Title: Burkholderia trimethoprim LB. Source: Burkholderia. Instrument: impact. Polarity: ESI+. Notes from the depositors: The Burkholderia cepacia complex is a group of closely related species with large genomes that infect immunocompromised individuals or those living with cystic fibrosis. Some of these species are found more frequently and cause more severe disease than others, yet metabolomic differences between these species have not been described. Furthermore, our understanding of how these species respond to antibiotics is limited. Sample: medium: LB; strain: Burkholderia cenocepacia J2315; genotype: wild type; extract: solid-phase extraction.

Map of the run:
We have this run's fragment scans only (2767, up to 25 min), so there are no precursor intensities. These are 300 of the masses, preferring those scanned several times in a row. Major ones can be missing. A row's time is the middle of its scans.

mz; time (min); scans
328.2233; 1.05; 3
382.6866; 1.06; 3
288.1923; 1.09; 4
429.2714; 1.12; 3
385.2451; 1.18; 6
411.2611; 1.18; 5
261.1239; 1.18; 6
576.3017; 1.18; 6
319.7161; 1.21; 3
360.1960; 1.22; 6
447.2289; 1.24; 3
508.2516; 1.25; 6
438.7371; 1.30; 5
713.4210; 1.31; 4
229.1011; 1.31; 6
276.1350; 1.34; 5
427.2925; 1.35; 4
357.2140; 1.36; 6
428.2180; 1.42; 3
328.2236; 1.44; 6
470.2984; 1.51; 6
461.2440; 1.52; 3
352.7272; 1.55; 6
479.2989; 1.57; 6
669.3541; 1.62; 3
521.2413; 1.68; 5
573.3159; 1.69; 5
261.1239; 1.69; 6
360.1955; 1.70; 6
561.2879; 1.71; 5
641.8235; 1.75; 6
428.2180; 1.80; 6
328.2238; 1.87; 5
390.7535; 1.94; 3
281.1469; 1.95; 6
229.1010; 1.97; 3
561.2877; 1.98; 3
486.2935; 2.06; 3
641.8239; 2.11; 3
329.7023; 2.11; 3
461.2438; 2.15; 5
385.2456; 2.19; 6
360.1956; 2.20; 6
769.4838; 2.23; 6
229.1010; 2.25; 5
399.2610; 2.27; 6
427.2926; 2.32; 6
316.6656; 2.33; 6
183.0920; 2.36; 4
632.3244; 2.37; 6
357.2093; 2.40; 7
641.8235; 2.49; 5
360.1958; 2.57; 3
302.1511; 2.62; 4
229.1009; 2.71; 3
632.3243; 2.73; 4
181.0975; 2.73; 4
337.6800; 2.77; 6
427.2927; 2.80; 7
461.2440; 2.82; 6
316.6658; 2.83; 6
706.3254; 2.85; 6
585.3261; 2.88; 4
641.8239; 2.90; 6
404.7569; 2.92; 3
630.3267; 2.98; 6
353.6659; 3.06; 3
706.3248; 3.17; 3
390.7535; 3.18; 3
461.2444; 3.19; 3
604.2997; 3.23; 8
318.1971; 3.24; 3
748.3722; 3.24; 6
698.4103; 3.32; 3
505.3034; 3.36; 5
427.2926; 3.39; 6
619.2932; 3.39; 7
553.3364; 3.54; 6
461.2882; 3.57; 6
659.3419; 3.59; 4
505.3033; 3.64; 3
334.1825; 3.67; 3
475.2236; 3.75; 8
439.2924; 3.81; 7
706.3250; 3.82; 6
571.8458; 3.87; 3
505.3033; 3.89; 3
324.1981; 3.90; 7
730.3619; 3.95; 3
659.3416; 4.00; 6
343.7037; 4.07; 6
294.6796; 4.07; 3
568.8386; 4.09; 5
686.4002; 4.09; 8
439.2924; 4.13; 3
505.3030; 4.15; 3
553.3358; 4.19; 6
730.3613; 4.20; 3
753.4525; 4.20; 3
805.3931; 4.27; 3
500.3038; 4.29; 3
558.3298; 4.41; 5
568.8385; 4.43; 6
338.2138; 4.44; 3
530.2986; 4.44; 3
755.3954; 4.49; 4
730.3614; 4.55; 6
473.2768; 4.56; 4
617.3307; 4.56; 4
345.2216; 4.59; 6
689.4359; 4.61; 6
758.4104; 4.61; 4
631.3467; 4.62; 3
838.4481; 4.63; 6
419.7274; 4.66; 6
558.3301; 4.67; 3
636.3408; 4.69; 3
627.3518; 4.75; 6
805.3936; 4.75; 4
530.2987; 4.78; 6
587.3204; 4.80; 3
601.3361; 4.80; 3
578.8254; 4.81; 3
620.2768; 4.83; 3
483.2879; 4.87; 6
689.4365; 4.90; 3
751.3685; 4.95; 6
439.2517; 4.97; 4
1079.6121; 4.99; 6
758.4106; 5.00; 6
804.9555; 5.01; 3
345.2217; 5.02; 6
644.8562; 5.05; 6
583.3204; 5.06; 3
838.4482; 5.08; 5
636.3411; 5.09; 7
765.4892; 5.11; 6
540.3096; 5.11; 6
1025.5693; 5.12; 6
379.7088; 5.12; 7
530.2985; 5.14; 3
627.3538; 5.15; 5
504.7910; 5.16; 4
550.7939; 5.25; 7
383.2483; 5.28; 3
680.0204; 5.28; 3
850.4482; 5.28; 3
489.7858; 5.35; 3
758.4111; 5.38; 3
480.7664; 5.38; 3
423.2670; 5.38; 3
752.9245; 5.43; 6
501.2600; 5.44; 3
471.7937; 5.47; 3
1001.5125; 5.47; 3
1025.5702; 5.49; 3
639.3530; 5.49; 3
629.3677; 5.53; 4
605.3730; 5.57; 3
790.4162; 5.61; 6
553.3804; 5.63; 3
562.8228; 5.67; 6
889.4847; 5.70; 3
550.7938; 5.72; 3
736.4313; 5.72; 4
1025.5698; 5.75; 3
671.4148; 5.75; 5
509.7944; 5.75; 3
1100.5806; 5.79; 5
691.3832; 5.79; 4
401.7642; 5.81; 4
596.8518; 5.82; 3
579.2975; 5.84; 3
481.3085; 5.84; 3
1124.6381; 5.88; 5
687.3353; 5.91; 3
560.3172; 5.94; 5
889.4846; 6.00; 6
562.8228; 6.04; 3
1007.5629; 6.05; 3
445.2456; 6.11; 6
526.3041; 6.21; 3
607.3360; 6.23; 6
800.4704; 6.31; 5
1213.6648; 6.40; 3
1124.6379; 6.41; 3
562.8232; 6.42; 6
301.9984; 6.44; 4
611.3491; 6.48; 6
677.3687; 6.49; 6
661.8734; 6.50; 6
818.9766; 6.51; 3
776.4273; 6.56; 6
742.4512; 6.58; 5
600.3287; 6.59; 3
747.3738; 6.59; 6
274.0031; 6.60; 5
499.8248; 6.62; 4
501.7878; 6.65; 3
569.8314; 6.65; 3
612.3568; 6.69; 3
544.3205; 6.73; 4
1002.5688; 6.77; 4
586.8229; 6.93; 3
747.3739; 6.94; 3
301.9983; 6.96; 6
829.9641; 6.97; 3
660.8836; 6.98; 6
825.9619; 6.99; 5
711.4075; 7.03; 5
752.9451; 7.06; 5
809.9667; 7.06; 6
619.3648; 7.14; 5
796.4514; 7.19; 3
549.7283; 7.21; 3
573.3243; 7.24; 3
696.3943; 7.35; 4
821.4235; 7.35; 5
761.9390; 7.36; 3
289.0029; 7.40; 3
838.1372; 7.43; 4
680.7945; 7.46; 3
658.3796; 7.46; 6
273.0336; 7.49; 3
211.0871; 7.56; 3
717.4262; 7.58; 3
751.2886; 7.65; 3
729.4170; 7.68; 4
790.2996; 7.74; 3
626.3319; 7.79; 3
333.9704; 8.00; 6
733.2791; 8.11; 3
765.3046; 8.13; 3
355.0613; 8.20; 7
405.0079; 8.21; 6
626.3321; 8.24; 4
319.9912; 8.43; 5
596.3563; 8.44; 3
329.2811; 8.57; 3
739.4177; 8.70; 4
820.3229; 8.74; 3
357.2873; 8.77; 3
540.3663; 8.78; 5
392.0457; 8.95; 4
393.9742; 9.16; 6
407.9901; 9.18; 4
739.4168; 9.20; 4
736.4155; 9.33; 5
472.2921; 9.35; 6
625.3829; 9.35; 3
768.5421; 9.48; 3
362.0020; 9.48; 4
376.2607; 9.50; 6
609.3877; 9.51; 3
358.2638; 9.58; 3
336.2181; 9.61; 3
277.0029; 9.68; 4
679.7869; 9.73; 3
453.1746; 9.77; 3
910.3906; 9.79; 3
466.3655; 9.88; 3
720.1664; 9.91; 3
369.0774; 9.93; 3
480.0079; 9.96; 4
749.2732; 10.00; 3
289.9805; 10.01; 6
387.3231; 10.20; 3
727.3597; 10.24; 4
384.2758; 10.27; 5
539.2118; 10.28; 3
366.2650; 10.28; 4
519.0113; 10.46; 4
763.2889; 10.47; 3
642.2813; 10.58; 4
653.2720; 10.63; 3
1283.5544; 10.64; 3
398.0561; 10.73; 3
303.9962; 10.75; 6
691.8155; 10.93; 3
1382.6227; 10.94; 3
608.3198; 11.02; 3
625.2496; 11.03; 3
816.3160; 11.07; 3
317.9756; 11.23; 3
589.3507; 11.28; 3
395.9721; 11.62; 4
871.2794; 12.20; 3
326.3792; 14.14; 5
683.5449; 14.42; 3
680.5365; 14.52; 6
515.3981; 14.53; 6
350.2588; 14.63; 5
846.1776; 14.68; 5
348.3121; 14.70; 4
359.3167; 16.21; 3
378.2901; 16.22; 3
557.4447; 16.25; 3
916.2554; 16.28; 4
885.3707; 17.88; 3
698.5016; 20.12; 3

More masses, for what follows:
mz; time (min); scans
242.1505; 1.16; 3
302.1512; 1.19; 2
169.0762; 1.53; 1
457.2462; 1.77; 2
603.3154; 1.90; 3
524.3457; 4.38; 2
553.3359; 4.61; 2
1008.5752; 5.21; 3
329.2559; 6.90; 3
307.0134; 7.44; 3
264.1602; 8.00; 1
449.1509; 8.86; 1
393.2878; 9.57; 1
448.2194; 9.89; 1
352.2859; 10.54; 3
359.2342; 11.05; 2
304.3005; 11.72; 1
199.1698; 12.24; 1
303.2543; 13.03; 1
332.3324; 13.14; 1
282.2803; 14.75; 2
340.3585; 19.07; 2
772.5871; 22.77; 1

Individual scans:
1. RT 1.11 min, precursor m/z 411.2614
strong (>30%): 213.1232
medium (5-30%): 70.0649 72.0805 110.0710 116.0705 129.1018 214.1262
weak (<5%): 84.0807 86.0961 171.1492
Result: Likely CC(C)C(N)C(=O)NC(C(=O)N1CCCC1C(=O)N1CCCC1C(=O)O)C(C)C or a close isomer (C20H34N4O5, [M+H]+). (p = 0.74). Likely class: Polypeptides.
Peak assignments: 70.0649 = C4H8N+; 72.0805 = C4H10N+; 84.0807 = C5H10N+; 86.0961 = C5H12N+; 110.0710 = C5H8N3+; 116.0705 = C5H10NO2+; 129.1018 = C6H13N2O+; 171.1492 = C9H19N2O+; 213.1232 = C10H17N2O3+

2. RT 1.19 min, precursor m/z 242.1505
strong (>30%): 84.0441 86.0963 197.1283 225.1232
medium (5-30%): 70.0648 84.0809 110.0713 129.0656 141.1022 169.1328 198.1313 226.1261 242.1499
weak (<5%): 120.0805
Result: Tentatively CC(C)CC1NC(=O)C(CCC(N)=O)NC1=O or a related isomer (C11H19N3O3, [M+H]+). (p = 0.54).
Peak assignments: 70.0648 = C4H8N+; 84.0441 = C4H6NO+; 84.0809 = C5H10N+; 86.0963 = C5H12N+; 110.0713 = C5H8N3+; 120.0805 = C8H10N+; 129.0656 = C5H9N2O2+; 141.1022 = C7H13N2O+; 169.1328 = C9H17N2O+; 197.1283 = C10H17N2O2+; 225.1232 = C11H17N2O3+; 242.1499 = precursor

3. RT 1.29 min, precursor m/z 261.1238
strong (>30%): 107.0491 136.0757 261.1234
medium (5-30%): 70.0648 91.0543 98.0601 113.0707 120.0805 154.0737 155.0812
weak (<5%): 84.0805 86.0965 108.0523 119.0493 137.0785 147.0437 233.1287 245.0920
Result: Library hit: cyclo(tyrosyl-prolyl); C14H16N2O3; [M+H]+; O=C1C(Cc2ccc(O)cc2)N=C(O)C2CCCN12. Compound class: Organic acids and derivatives / Carboxylic acids and derivatives.
Peak assignments: 70.0648 = C4H8N+ pyrrolinium (proline/pyrrolidine immonium); 91.0543 = C7H7+ benzyl/tropylium; 98.0601 = C5H8NO+; 107.0491 = C7H7O+ hydroxybenzyl; 113.0707 = C5H9N2O+; 119.0493 = C8H7O+; 136.0757 = C8H10NO+ tyrosine immonium; 147.0437 = C9H7O2+; 154.0737 = C7H10N2O2+•; 155.0812 = C7H11N2O2+ (*C1N=C(O)C2CCCN2C1=O); 233.1287 = C13H17N2O2+; 261.1234 = precursor

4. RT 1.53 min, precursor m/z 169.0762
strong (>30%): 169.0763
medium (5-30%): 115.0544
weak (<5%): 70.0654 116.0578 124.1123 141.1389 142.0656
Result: Likely Norharman, c1ccc2c(c1)[nH]c1cnccc12 or a close isomer (C11H8N2, [M+H]+). (p = 0.70). Likely class: Indoles and derivatives.
Peak assignments: 115.0544 = C9H7+; 142.0656 = C10H8N+; 169.0763 = precursor
Possible structures for C11H8N2 [M+H]+ (probability): Norharman, c1ccc2c(c1)[nH]c1cnccc12 (31%); Carboline, c1ccc2c(c1)[nH]c1ncccc12 (4%); not listed (65%)

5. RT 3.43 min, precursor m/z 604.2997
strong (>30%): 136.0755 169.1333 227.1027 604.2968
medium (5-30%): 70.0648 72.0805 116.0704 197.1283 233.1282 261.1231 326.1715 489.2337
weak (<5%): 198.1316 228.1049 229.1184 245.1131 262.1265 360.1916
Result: Likely beta-casochemotide-1, CC(C)C(NC(=O)C1CCCN1C(=O)C(N)Cc1ccc(O)cc1)C(=O)NC(CCC(=O)O)C(=O)N1CCCC1C(=O)O or a close isomer (C29H41N5O9, [M+H]+). (p = 0.77). Likely class: Polypeptides.
Peak assignments: 70.0648 = C4H8N+; 72.0805 = C4H10N+; 116.0704 = C5H10NO2+; 136.0755 = C8H10NO+; 169.1333 = C9H17N2O+; 197.1283 = C10H17N2O2+; 227.1027 = C10H15N2O4+; 229.1184 = C10H17N2O4+; 233.1282 = C13H17N2O2+; 245.1131 = C10H17N2O5+; 261.1231 = C14H17N2O3+; 326.1715 = C15H24N3O5+; 360.1916 = C19H26N3O4+; 489.2337 = C24H33N4O7+; 604.2968 = precursor

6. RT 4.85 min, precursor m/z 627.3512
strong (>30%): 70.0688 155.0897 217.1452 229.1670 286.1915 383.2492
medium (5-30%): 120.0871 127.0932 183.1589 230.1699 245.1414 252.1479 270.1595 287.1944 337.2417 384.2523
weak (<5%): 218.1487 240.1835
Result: Tentatively Isoleucine, L-prolyl-phenylalanyl-prolylglycyl-prolyl-, CCC(C)C(NC(=O)C1CCCN1C(=O)CNC(=O)C1CCCN1C(=O)C(Cc1ccccc1)NC(=O)C1CCCN1)C(=O)O or a related isomer (C32H46N6O7, [M+H]+). (p = 0.69). Likely class: Polypeptides. This scan alone may not settle the call.
Peak assignments: 217.1452 = C12H17N4+; 245.1414 = C15H19NO2+•; 270.1595 = C16H20N3O+; 286.1915 = C17H24N3O+

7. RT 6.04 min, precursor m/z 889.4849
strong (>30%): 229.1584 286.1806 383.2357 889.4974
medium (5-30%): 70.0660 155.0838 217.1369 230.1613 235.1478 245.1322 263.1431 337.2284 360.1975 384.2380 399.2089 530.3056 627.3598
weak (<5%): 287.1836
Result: Tentatively CCC(C)C(NC(=O)C1CCCN1C(=O)CNC(=O)C1CCCN1C(=O)C(Cc1ccccc1)NC(=O)C1CCCN1C(=O)C(Cc1ccc(O)cc1)NC(=O)C(N)C(C)C)C(=O)O or a related isomer (C46H64N8O10, [M+H]+). (p = 0.51). Likely class: Carboxylic acids and derivatives.
Peak assignments: 70.0660 = C4H8N+; 229.1584 = C16H21O+; 235.1478 = C18H19+; 263.1431 = C19H19O+; 286.1806 = C18H24NO2+; 337.2284 = C22H29N2O+
Possible structures for C46H64N8O10 [M+H]+ (probability): CCC(C)C(NC(=O)C1CCCN1C(=O)CNC(=O)C1CCCN1C(=O)C(Cc1ccccc1)NC(=O)C1CCCN1C(=O)C(Cc1ccc(O)cc1)NC(=O)C(N)C(C)C)C(=O)O (37%); CCC(C)C(NC(=O)C1CCCN1C(=O)CNC(=O)C1CCCN1C(=O)C(Cc1ccccc1)NC(=O)C1CCCN1C(=O)C(NC(=O)C(N)Cc1ccc(O)cc1)C(C)C)C(=O)O (in silico) (3%); not listed (60%)

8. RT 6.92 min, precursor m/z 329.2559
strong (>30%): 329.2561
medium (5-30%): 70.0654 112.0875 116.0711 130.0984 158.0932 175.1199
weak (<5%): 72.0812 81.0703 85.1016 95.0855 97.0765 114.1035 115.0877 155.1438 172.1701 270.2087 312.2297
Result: Putatively C10:0 N-Acyl Arginine (C16H32N4O3, [M+H]+): C(CCCC)CCCCC(=O)NC(CCCN=C(N)N)C(=O)O Isomers are not excluded.
Peak assignments: 70.0654 = C4H8N+; 72.0812 = C4H10N+; 81.0703 = C6H9+; 85.1016 = C6H13+ (*CCCCCC); 95.0855 = C7H11+; 97.0765 = C5H9N2+; 112.0875 = C5H10N3+; 116.0711 = C5H10NO2+; 155.1438 = C10H19O+ (*C(=O)CCCCCCCCC); 158.0932 = C6H12N3O2+ (*C(CCCN=C(N)N)C(=O)O); 172.1701 = C10H22NO+ (*NC(=O)CCCCCCCCC); 329.2561 = precursor

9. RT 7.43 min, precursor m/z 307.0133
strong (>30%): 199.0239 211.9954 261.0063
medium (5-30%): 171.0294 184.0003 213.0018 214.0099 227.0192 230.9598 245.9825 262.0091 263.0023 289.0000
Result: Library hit: S(C)c1c(O)c(CC(=O)O)c(SC)c(O)c1SC; C11H14O4S3; [M+H]+.
Peak assignments: 171.0294 = C8H11S2+; 199.0239 = C9H11OS2+; 211.9954 = C9H8O2S2+•; 227.0192 = C10H11O2S2+; 230.9598 = C8H7O2S3+; 261.0063 = C10H13O2S3+

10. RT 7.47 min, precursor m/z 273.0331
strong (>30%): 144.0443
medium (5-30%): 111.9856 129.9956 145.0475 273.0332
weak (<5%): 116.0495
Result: Likely Indolokine A5, O=C(O)c1csc(C(=O)c2c[nH]c3ccccc23)n1 (C13H8N2O3S, [M+H]+). (p = 0.74).
Peak assignments: 111.9856 = C4H2NOS+; 116.0495 = C8H6N+ (*c1c[nH]c2ccccc12); 129.9956 = C4H4NO2S+ (*c1nc(C(=O)O)cs1); 144.0443 = C9H6NO+ (*C(=O)c1c[nH]c2ccccc12); 273.0332 = precursor
Possible structures for C13H8N2O3S [M+H]+ (probability): Indolokine A5, O=C(O)c1csc(C(=O)c2c[nH]c3ccccc23)n1 (74%); 1H-indole-3-carbonyl 1,3-thiazole-4-carboxylate, O=C(OC(=O)c1c[nH]c2ccccc12)c1cscn1 (3%); not listed (23%)

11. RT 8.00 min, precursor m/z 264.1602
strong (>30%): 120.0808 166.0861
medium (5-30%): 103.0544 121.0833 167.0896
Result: Tentatively Phe-C6:0, CCCCCC(=O)NC(Cc1ccccc1)C(=O)O (C15H21NO3, [M+H]+). (p = 0.66). Likely class: Carboxylic acids and derivatives.
Peak assignments: 103.0544 = C8H7+; 120.0808 = C8H10N+; 166.0861 = C9H12NO2+
Possible structures for C15H21NO3 [M+H]+ (probability): Phe-C6:0, CCCCCC(=O)NC(Cc1ccccc1)C(=O)O (66%); 2-(4-methylpentanoylamino)-3-phenylpropanoic acid, CC(C)CCC(=O)NC(Cc1ccccc1)C(=O)O (7%); not listed (27%)

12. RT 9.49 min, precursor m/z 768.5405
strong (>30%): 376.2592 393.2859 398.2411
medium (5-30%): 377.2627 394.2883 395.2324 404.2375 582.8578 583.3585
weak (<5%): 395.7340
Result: Tentatively CC(C)(C)C(=O)Nc1cc(NC(=O)C(C)(C)C)cc(NC(=O)C(C)(C)C)c1 (C21H33N3O3, [2M+NH4]+). This ion alone may not settle the call. (p = 0.61).
Peak assignments: 376.2592 = C21H34N3O3+; 393.2859 = C21H37N4O3+; 395.2324 = C24H31N2O3+; 404.2375 = C30H30N+; 583.3585 = C31H47N6O5+

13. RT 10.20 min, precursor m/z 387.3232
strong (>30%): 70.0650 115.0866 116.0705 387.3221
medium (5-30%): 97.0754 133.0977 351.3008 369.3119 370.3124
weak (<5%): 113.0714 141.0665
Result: Tentative: 3-hydroxyhexadecanoyl ornithine (C21H42N2O4, [M+H]+), CCCCCCCCCCCCCC(O)CC(=O)NC(CCCN)C(=O)O, or a close isomer. The isomer (3-hydroxypentadecanoyl)lysine fits about as well.
Peak assignments: 70.0650 = C4H8N+; 113.0714 = C5H9N2O+; 115.0866 = C5H11N2O+; 116.0705 = C5H10NO2+; 133.0977 = C5H13N2O2+; 351.3008 = C21H39N2O2+; 369.3119 = C21H41N2O3+; 387.3221 = precursor

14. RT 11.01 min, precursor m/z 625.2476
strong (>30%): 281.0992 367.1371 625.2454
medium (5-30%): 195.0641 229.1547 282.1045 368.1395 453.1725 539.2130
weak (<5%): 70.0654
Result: Tentatively CC1CC(=O)OC(C)CC(=O)OC(C)CC(=O)OC(C)CC(=O)OC(C)CC(=O)OC(C)CC(=O)OC(C)CC(=O)O1 (C28H42O14, [M+Na]+). (p = 0.59). Likely class: Carboxylic acids and derivatives.
Peak assignments: 195.0641 = C10H11O4+; 281.0992 = C12H18NaO6+; 453.1725 = C20H30NaO10+; 539.2130 = C26H35O12+; 625.2454 = precursor
Possible structures for C28H42O14 [M+Na]+ (probability): CC1CC(=O)OC(C)CC(=O)OC(C)CC(=O)OC(C)CC(=O)OC(C)CC(=O)OC(C)CC(=O)OC(C)CC(=O)O1 (59%); CCC1OC(=O)C(CC)OC(=O)C(CC)OC(=O)C(CC)OC(=O)C(CC)OC(=O)C(CC)OC(=O)C(CC)OC1=O (6%); not listed (35%)

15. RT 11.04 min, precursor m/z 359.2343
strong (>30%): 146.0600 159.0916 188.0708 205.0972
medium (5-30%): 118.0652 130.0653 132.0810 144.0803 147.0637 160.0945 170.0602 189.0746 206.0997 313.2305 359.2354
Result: [M+H]+ of C10:0 N-Acyl Tryptophan (C21H30N2O3); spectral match. CCCCCCCCCC(=O)NC(Cc1c[nH]c2ccccc12)C(=O)O.
Peak assignments: 118.0652 = C8H8N+ (*c1c[nH]c2ccccc12); 130.0653 = C9H8N+ indolylmethyl (quinolinium); 132.0810 = C9H10N+ (*Cc1c[nH]c2ccccc12); 144.0803 = C10H10N+; 146.0600 = C9H8NO+; 159.0916 = C10H11N2+ tryptophan immonium; 170.0602 = C11H8NO+; 188.0708 = C11H10NO2+ (*C(Cc1c[nH]c2ccccc12)C(=O)O); 205.0972 = C11H13N2O2+ (*NC(Cc1c[nH]c2ccccc12)C(=O)O); 359.2354 = precursor

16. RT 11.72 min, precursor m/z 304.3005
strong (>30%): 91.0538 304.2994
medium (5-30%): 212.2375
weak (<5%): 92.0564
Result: [M]+ of C21H38N: Benzododecinium, CCCCCCCCCCCC[N+](C)(C)Cc1ccccc1, or an isomer much like it. (p = 0.97). Likely class: Benzene and substituted derivatives.
Peak assignments: 91.0538 = C7H7+; 212.2375 = C14H30N+; 304.2994 = precursor

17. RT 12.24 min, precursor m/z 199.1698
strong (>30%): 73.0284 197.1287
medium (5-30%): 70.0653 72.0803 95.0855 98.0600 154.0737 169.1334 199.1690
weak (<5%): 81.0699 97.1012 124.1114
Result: Probably FA 12:1, C12H22O2, as [M+H]+. (p = 0.85).
Peak assignments: 73.0284 = C3H5O2+; 81.0699 = C6H9+; 95.0855 = C7H11+; 97.1012 = C7H13+; 199.1690 = precursor

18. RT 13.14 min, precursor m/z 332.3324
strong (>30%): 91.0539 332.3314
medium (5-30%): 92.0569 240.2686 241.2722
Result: [M]+ of C23H42N: Benzyl-dimethyl-tetradecylammonium, CCCCCCCCCCCCCC[N+](C)(C)Cc1ccccc1, or an isomer much like it. (p = 0.94). Likely class: Benzene and substituted derivatives.
Peak assignments: 91.0539 = C7H7+; 240.2686 = C16H34N+; 332.3314 = precursor

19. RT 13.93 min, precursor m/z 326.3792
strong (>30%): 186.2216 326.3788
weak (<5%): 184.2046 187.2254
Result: [M]+ of C22H48N: Didecyl-dimethylammonium, CCCCCCCCCC[N+](C)(C)CCCCCCCCCC, or an isomer much like it. (p = 0.96). Likely class: Organonitrogen compounds.
Peak assignments: 186.2216 = C12H28N+; 326.3788 = precursor

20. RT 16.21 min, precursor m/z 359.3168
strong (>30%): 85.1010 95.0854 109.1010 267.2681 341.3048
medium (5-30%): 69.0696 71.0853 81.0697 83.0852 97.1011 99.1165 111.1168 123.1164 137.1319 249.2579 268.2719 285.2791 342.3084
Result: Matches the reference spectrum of MG 18:0: C21H42O4, ion [M+H]+. Belongs to monoacylglycerol.
Peak assignments: 69.0696 = C5H9+; 71.0853 = C5H11+; 81.0697 = C6H9+; 83.0852 = C6H11+; 85.1010 = C6H13+; 95.0854 = C7H11+; 97.1011 = C7H13+; 99.1165 = C7H15+; 109.1010 = C8H13+; 111.1168 = C8H15+; 123.1164 = C9H15+; 137.1319 = C10H17+; 249.2579 = C18H33+; 267.2681 = C18H35O+; 285.2791 = C18H37O2+; 341.3048 = C21H41O3+

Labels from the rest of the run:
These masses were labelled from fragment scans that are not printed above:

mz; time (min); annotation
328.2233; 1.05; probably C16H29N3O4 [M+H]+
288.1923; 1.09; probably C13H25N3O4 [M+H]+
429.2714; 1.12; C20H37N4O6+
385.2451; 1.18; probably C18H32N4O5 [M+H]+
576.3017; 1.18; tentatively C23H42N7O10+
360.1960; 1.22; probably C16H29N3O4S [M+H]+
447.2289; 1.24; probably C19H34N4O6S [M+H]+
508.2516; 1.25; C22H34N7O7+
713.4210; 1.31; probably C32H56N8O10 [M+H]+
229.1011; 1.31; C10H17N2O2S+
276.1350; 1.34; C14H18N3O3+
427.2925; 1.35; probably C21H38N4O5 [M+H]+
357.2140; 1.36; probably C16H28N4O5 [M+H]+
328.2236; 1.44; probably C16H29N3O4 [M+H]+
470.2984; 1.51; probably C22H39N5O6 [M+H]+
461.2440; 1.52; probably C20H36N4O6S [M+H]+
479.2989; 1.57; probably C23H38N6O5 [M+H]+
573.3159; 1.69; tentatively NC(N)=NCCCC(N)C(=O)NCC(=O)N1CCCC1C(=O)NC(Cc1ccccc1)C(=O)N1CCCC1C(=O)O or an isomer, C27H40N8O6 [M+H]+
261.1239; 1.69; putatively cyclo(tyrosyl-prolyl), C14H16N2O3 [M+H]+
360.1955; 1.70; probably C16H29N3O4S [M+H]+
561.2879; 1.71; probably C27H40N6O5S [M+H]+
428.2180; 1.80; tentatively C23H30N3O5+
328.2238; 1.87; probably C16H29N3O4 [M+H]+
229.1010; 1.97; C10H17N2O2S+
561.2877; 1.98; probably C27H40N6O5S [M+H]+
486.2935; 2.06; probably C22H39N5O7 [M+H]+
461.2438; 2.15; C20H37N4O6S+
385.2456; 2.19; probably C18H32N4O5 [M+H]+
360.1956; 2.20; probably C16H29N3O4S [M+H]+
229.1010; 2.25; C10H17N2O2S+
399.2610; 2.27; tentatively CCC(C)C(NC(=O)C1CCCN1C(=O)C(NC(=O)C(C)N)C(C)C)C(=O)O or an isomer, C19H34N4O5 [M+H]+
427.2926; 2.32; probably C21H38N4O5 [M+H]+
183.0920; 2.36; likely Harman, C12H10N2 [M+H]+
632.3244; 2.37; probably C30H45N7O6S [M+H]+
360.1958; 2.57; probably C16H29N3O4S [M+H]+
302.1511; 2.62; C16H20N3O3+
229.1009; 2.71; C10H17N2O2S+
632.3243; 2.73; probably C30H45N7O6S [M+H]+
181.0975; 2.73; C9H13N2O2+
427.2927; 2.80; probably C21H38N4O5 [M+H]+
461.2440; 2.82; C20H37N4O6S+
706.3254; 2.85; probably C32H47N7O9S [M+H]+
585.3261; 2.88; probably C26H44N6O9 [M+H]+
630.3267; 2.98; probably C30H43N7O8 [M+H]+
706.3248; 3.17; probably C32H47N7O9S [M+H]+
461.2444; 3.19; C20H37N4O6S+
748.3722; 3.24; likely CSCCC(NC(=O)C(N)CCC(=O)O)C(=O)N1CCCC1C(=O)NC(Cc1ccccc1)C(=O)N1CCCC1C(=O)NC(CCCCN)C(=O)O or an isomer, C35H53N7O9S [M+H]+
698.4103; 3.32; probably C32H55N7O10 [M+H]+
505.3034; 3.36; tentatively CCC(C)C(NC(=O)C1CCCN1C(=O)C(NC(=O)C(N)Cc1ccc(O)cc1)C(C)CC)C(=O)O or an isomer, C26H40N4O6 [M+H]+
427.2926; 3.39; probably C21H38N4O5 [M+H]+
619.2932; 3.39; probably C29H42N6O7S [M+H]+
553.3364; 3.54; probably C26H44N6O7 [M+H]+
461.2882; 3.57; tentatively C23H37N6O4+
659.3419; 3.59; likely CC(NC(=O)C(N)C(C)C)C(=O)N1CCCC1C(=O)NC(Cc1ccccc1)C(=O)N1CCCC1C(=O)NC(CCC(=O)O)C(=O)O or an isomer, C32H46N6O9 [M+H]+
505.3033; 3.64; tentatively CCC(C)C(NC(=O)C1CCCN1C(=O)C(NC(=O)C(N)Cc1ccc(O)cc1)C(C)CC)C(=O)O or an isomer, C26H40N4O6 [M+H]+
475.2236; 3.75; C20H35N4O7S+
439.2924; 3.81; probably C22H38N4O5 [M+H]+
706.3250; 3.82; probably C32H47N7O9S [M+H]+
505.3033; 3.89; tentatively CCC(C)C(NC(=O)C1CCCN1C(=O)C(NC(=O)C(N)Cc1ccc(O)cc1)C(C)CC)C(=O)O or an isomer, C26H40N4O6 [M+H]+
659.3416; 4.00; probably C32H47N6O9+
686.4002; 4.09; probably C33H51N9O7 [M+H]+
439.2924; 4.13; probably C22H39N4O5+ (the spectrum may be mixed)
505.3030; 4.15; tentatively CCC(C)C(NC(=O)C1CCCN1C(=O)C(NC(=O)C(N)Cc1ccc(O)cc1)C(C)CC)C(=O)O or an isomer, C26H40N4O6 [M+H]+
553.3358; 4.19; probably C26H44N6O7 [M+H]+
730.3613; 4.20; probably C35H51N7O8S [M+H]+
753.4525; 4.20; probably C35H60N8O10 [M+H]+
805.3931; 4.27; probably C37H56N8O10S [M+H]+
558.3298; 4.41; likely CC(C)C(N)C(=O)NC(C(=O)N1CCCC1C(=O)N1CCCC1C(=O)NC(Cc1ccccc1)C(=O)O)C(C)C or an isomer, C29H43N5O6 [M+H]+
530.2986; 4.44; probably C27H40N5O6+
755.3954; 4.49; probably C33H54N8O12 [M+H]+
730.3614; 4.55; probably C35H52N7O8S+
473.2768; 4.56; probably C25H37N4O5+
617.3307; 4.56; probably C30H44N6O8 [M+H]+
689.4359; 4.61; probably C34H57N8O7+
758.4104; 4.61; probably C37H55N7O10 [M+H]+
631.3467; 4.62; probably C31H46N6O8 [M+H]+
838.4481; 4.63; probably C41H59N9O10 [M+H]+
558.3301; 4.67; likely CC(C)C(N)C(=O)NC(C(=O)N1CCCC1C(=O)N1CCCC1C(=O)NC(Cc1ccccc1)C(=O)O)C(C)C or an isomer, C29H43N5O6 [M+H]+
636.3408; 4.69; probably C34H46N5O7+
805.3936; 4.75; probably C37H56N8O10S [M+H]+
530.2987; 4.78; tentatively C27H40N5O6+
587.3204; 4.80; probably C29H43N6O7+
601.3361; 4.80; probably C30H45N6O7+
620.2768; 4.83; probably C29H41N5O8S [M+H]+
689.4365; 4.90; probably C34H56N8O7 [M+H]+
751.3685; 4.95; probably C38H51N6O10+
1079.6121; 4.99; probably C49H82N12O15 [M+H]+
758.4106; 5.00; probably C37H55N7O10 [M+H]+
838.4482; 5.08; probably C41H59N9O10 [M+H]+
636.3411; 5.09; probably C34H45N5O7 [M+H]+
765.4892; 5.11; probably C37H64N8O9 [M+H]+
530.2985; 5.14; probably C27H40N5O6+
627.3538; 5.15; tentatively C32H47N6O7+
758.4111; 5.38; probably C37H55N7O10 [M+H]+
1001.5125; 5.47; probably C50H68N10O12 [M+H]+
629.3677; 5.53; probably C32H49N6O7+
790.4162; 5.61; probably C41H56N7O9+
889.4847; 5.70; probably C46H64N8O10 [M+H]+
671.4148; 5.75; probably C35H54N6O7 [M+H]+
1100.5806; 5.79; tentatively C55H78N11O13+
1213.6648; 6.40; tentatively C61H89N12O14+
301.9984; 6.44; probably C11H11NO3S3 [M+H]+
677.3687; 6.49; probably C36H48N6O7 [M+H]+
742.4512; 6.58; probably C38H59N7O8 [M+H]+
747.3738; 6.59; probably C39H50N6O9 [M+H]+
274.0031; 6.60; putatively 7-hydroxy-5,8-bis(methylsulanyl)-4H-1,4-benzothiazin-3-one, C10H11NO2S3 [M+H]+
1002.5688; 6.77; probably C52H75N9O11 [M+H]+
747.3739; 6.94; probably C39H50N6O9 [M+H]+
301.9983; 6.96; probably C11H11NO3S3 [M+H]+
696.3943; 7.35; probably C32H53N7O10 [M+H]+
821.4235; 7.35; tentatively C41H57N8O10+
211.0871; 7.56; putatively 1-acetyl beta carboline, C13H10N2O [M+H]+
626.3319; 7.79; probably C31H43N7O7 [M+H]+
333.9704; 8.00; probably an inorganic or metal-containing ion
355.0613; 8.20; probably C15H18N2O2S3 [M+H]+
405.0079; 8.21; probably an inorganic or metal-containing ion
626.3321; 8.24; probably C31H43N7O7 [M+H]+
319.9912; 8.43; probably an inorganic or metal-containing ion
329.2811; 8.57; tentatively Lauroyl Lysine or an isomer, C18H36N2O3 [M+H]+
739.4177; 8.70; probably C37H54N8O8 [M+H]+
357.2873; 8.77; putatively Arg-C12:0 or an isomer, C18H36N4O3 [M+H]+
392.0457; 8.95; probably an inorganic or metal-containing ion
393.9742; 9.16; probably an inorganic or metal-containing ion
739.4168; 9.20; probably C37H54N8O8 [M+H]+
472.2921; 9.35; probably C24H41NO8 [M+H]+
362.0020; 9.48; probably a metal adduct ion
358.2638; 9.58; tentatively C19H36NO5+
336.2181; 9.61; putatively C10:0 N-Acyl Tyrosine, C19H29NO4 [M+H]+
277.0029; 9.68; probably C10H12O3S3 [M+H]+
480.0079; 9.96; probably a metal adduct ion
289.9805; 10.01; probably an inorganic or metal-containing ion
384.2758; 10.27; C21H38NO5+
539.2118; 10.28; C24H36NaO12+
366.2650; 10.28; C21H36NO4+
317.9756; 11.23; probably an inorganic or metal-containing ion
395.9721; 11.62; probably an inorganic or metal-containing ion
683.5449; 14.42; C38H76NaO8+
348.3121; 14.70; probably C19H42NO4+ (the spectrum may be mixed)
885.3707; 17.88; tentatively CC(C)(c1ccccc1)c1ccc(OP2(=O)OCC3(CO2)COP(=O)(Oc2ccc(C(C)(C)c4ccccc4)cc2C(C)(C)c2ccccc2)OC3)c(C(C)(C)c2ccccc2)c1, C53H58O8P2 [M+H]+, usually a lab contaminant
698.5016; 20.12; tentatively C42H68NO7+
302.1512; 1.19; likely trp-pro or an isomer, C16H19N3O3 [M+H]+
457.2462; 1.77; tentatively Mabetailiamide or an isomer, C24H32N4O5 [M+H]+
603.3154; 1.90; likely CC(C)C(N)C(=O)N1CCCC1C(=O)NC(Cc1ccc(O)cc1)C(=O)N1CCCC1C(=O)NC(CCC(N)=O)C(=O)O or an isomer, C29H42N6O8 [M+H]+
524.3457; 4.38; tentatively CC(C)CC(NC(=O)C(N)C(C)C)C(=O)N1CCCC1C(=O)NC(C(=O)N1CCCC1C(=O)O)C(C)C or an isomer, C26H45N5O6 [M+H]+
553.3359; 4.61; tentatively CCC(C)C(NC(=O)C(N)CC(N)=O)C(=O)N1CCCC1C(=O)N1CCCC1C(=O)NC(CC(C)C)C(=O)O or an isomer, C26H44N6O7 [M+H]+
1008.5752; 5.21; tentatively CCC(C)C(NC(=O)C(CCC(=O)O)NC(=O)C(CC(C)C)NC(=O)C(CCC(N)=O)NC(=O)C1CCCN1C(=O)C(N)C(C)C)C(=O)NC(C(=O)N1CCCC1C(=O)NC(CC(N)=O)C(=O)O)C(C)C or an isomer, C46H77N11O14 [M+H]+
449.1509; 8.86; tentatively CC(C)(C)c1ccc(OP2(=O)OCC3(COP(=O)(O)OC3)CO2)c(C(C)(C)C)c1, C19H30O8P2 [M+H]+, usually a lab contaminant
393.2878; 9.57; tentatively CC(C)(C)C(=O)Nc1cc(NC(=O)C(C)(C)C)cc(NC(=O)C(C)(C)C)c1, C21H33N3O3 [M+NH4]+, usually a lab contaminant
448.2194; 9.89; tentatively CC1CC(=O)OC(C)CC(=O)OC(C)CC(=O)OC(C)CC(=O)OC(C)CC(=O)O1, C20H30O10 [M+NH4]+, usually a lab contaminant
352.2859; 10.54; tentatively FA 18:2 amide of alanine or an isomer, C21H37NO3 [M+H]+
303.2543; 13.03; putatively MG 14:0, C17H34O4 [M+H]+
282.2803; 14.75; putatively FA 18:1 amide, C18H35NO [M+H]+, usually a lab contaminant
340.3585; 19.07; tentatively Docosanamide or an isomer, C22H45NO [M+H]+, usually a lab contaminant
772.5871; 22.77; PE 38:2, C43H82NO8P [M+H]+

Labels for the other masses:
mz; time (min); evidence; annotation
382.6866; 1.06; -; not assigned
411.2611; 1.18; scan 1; likely CC(C)C(N)C(=O)NC(C(=O)N1CCCC1C(=O)N1CCCC1C(=O)O)C(C)C or an isomer, C20H34N4O5 [M+H]+
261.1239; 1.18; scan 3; putatively cyclo(tyrosyl-prolyl), C14H16N2O3 [M+H]+
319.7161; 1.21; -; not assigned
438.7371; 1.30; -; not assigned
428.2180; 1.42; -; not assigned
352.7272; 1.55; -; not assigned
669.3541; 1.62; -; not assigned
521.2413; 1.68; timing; probably [2M+H]+ of the molecule that gives 261.1239 (putatively cyclo(tyrosyl-prolyl))
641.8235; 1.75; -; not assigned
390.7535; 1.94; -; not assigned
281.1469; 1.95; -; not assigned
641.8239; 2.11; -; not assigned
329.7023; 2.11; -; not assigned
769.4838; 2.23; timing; probably [2M+H]+ of the molecule that gives 385.2456 (C18H32N4O5)
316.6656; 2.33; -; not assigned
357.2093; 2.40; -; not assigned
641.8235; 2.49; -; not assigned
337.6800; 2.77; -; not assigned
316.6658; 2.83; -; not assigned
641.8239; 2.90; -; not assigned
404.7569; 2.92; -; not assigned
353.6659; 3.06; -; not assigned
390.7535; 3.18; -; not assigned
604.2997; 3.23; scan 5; likely beta-casochemotide-1 or an isomer, C29H41N5O9 [M+H]+
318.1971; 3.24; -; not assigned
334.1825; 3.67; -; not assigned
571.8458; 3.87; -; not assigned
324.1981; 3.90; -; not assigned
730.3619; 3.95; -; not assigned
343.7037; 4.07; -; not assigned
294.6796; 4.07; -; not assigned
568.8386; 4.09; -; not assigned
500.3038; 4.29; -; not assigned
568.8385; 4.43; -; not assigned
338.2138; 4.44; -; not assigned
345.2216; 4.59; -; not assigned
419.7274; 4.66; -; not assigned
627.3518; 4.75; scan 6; tentatively Isoleucine, L-prolyl-phenylalanyl-prolylglycyl-prolyl- or an isomer, C32H46N6O7 [M+H]+
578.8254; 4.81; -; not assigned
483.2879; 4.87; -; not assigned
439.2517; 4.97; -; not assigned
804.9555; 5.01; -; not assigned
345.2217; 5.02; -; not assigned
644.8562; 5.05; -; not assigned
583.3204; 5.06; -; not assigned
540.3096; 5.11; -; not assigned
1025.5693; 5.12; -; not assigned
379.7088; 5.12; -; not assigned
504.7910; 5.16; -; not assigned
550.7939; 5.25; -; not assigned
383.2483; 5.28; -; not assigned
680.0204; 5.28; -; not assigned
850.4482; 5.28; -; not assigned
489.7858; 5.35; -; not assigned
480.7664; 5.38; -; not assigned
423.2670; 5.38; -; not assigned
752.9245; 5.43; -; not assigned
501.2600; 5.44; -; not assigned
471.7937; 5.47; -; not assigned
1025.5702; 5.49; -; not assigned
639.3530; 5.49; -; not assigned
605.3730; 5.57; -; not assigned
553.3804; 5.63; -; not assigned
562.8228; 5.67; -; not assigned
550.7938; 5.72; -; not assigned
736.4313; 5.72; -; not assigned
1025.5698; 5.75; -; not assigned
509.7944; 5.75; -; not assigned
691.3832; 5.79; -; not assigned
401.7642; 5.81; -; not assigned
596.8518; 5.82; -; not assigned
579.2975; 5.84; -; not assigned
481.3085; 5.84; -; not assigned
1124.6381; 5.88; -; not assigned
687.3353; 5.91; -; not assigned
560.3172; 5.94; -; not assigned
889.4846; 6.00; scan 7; tentatively CCC(C)C(NC(=O)C1CCCN1C(=O)CNC(=O)C1CCCN1C(=O)C(Cc1ccccc1)NC(=O)C1CCCN1C(=O)C(Cc1ccc(O)cc1)NC(=O)C(N)C(C)C)C(=O)O or an isomer, C46H64N8O10 [M+H]+
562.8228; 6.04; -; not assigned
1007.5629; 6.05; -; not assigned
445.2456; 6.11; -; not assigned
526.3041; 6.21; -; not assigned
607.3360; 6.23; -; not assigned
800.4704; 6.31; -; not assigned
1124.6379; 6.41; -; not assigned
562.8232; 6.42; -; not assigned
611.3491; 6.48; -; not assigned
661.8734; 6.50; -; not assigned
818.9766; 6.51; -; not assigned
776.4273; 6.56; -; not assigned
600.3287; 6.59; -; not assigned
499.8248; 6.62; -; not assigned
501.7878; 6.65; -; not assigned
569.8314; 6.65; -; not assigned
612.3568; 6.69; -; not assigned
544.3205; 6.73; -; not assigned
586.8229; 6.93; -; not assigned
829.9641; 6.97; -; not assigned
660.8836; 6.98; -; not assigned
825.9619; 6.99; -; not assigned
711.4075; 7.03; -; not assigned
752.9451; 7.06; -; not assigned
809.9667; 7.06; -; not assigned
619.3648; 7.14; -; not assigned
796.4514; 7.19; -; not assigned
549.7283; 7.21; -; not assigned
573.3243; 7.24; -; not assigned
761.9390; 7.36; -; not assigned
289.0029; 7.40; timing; probably [M+H-H2O]+ of the molecule that gives 307.0134 (putatively CSc1c(O)c(SC)c(SC)c(O)c1CC(=O)O)
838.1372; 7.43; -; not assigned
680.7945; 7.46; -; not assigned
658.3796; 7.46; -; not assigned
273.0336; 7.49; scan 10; likely Indolokine A5, C13H8N2O3S [M+H]+
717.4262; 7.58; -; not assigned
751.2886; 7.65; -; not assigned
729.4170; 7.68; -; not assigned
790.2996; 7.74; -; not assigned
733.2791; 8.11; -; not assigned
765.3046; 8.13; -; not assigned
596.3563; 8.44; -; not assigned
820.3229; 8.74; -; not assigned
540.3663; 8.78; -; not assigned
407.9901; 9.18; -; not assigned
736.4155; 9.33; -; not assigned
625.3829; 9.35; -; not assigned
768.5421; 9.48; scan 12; tentatively CC(C)(C)C(=O)Nc1cc(NC(=O)C(C)(C)C)cc(NC(=O)C(C)(C)C)c1, C21H33N3O3 [2M+NH4]+, usually a lab contaminant
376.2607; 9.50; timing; probably [M+H]+ of the molecule that gives 393.2878 (C21H33N3O3), usually a lab contaminant
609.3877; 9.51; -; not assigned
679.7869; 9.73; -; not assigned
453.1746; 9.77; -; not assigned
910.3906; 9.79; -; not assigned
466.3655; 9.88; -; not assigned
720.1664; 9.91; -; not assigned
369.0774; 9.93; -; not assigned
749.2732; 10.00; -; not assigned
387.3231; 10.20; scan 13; tentatively 3-hydroxyhexadecanoyl ornithine or an isomer, C21H42N2O4 [M+H]+
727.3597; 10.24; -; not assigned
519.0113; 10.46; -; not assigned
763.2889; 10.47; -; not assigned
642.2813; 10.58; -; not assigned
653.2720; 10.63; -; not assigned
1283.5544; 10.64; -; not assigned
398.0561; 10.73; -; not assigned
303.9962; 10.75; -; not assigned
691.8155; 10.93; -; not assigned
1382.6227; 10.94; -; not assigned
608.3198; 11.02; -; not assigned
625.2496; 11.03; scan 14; tentatively CC1CC(=O)OC(C)CC(=O)OC(C)CC(=O)OC(C)CC(=O)OC(C)CC(=O)OC(C)CC(=O)OC(C)CC(=O)O1, C28H42O14 [M+Na]+, usually a lab contaminant
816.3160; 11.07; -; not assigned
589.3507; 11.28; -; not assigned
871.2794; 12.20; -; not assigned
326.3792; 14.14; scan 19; Didecyl-dimethylammonium or an isomer, C22H48N [M]+, usually a lab contaminant
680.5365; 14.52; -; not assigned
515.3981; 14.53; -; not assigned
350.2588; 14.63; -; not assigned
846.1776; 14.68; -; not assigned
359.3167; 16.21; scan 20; putatively MG 18:0, C21H42O4 [M+H]+
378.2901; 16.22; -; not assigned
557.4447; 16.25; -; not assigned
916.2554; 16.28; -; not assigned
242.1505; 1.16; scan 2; tentatively CC(C)CC1NC(=O)C(CCC(N)=O)NC1=O or an isomer, C11H19N3O3 [M+H]+
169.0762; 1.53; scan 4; likely Norharman or an isomer, C11H8N2 [M+H]+
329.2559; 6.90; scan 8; putatively C10:0 N-Acyl Arginine, C16H32N4O3 [M+H]+
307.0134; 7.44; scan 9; putatively CSc1c(O)c(SC)c(SC)c(O)c1CC(=O)O, C11H14O4S3 [M+H]+
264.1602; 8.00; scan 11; tentatively Phe-C6:0, C15H21NO3 [M+H]+
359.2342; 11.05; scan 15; putatively C10:0 N-Acyl Tryptophan, C21H30N2O3 [M+H]+
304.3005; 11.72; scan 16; Benzododecinium or an isomer, C21H38N [M]+, usually a lab contaminant
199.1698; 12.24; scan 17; likely FA 12:1, C12H22O2 [M+H]+
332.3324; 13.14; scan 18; Benzyl-dimethyl-tetradecylammonium or an isomer, C23H42N [M]+, usually a lab contaminant

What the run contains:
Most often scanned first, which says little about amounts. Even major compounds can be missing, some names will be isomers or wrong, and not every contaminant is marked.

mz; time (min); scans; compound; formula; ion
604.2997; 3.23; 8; likely beta-casochemotide-1 or an isomer; C29H41N5O9; [M+H]+
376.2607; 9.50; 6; tentatively CC(C)(C)C(=O)Nc1cc(NC(=O)C(C)(C)C)cc(NC(=O)C(C)(C)C)c1, usually a lab contaminant; C21H33N3O3; probably [M+H]+
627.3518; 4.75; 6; tentatively Isoleucine, L-prolyl-phenylalanyl-prolylglycyl-prolyl- or an isomer; C32H46N6O7; [M+H]+
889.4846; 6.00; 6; tentatively CCC(C)C(NC(=O)C1CCCN1C(=O)CNC(=O)C1CCCN1C(=O)C(Cc1ccccc1)NC(=O)C1CCCN1C(=O)C(Cc1ccc(O)cc1)NC(=O)C(N)C(C)C)C(=O)O or an isomer; C46H64N8O10; [M+H]+
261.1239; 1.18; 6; putatively cyclo(tyrosyl-prolyl); C14H16N2O3; [M+H]+
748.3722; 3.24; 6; likely CSCCC(NC(=O)C(N)CCC(=O)O)C(=O)N1CCCC1C(=O)NC(Cc1ccccc1)C(=O)N1CCCC1C(=O)NC(CCCCN)C(=O)O or an isomer; C35H53N7O9S; [M+H]+
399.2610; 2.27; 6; tentatively CCC(C)C(NC(=O)C1CCCN1C(=O)C(NC(=O)C(C)N)C(C)C)C(=O)O or an isomer; C19H34N4O5; [M+H]+
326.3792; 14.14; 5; Didecyl-dimethylammonium or an isomer, usually a lab contaminant; C22H48N; [M]+
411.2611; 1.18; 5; likely CC(C)C(N)C(=O)NC(C(=O)N1CCCC1C(=O)N1CCCC1C(=O)O)C(C)C or an isomer; C20H34N4O5; [M+H]+
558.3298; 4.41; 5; likely CC(C)C(N)C(=O)NC(C(=O)N1CCCC1C(=O)N1CCCC1C(=O)NC(Cc1ccccc1)C(=O)O)C(C)C or an isomer; C29H43N5O6; [M+H]+
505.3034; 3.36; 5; tentatively CCC(C)C(NC(=O)C1CCCN1C(=O)C(NC(=O)C(N)Cc1ccc(O)cc1)C(C)CC)C(=O)O or an isomer; C26H40N4O6; [M+H]+
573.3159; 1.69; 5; tentatively NC(N)=NCCCC(N)C(=O)NCC(=O)N1CCCC1C(=O)NC(Cc1ccccc1)C(=O)N1CCCC1C(=O)O or an isomer; C27H40N8O6; [M+H]+
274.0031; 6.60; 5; putatively 7-hydroxy-5,8-bis(methylsulanyl)-4H-1,4-benzothiazin-3-one; C10H11NO2S3; [M+H]+
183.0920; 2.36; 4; likely Harman; C12H10N2; [M+H]+
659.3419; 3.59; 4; likely CC(NC(=O)C(N)C(C)C)C(=O)N1CCCC1C(=O)NC(Cc1ccccc1)C(=O)N1CCCC1C(=O)NC(CCC(=O)O)C(=O)O or an isomer; C32H46N6O9; [M+H]+
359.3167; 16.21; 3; putatively MG 18:0; C21H42O4; [M+H]+
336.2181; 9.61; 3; putatively C10:0 N-Acyl Tyrosine; C19H29NO4; [M+H]+
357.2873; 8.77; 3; putatively Arg-C12:0 or an isomer; C18H36N4O3; [M+H]+
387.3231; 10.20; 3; tentatively 3-hydroxyhexadecanoyl ornithine or an isomer; C21H42N2O4; [M+H]+
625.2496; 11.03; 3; tentatively CC1CC(=O)OC(C)CC(=O)OC(C)CC(=O)OC(C)CC(=O)OC(C)CC(=O)OC(C)CC(=O)OC(C)CC(=O)O1, usually a lab contaminant; C28H42O14; [M+Na]+
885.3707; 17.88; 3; tentatively CC(C)(c1ccccc1)c1ccc(OP2(=O)OCC3(CO2)COP(=O)(Oc2ccc(C(C)(C)c4ccccc4)cc2C(C)(C)c2ccccc2)OC3)c(C(C)(C)c2ccccc2)c1, usually a lab contaminant; C53H58O8P2; [M+H]+
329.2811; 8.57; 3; tentatively Lauroyl Lysine or an isomer; C18H36N2O3; [M+H]+
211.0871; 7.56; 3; putatively 1-acetyl beta carboline; C13H10N2O; [M+H]+
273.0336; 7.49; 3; likely Indolokine A5; C13H8N2O3S; [M+H]+
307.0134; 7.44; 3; putatively CSc1c(O)c(SC)c(SC)c(O)c1CC(=O)O; C11H14O4S3; [M+H]+
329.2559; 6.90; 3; putatively C10:0 N-Acyl Arginine; C16H32N4O3; [M+H]+
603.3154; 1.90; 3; likely CC(C)C(N)C(=O)N1CCCC1C(=O)NC(Cc1ccc(O)cc1)C(=O)N1CCCC1C(=O)NC(CCC(N)=O)C(=O)O or an isomer; C29H42N6O8; [M+H]+
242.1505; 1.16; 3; tentatively CC(C)CC1NC(=O)C(CCC(N)=O)NC1=O or an isomer; C11H19N3O3; [M+H]+
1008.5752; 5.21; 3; tentatively CCC(C)C(NC(=O)C(CCC(=O)O)NC(=O)C(CC(C)C)NC(=O)C(CCC(N)=O)NC(=O)C1CCCN1C(=O)C(N)C(C)C)C(=O)NC(C(=O)N1CCCC1C(=O)NC(CC(N)=O)C(=O)O)C(C)C or an isomer; C46H77N11O14; [M+H]+
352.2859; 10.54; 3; tentatively FA 18:2 amide of alanine or an isomer; C21H37NO3; [M+H]+
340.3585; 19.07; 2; tentatively Docosanamide or an isomer, usually a lab contaminant; C22H45NO; [M+H]+
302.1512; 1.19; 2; likely trp-pro or an isomer; C16H19N3O3; [M+H]+
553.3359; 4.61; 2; tentatively CCC(C)C(NC(=O)C(N)CC(N)=O)C(=O)N1CCCC1C(=O)N1CCCC1C(=O)NC(CC(C)C)C(=O)O or an isomer; C26H44N6O7; [M+H]+
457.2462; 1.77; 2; tentatively Mabetailiamide or an isomer; C24H32N4O5; [M+H]+
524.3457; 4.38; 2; tentatively CC(C)CC(NC(=O)C(N)C(C)C)C(=O)N1CCCC1C(=O)NC(C(=O)N1CCCC1C(=O)O)C(C)C or an isomer; C26H45N5O6; [M+H]+
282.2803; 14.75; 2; putatively FA 18:1 amide, usually a lab contaminant; C18H35NO; [M+H]+
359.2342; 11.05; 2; putatively C10:0 N-Acyl Tryptophan; C21H30N2O3; [M+H]+
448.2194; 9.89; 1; tentatively CC1CC(=O)OC(C)CC(=O)OC(C)CC(=O)OC(C)CC(=O)OC(C)CC(=O)O1, usually a lab contaminant; C20H30O10; [M+NH4]+
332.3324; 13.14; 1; Benzyl-dimethyl-tetradecylammonium or an isomer, usually a lab contaminant; C23H42N; [M]+
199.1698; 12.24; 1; likely FA 12:1; C12H22O2; [M+H]+
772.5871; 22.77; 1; PE 38:2; C43H82NO8P; [M+H]+
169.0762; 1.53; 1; likely Norharman or an isomer; C11H8N2; [M+H]+
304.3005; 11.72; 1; Benzododecinium or an isomer, usually a lab contaminant; C21H38N; [M]+
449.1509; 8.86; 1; tentatively CC(C)(C)c1ccc(OP2(=O)OCC3(COP(=O)(O)OC3)CO2)c(C(C)(C)C)c1, usually a lab contaminant; C19H30O8P2; [M+H]+
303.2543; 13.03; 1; putatively MG 14:0; C17H34O4; [M+H]+
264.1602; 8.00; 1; tentatively Phe-C6:0; C15H21NO3; [M+H]+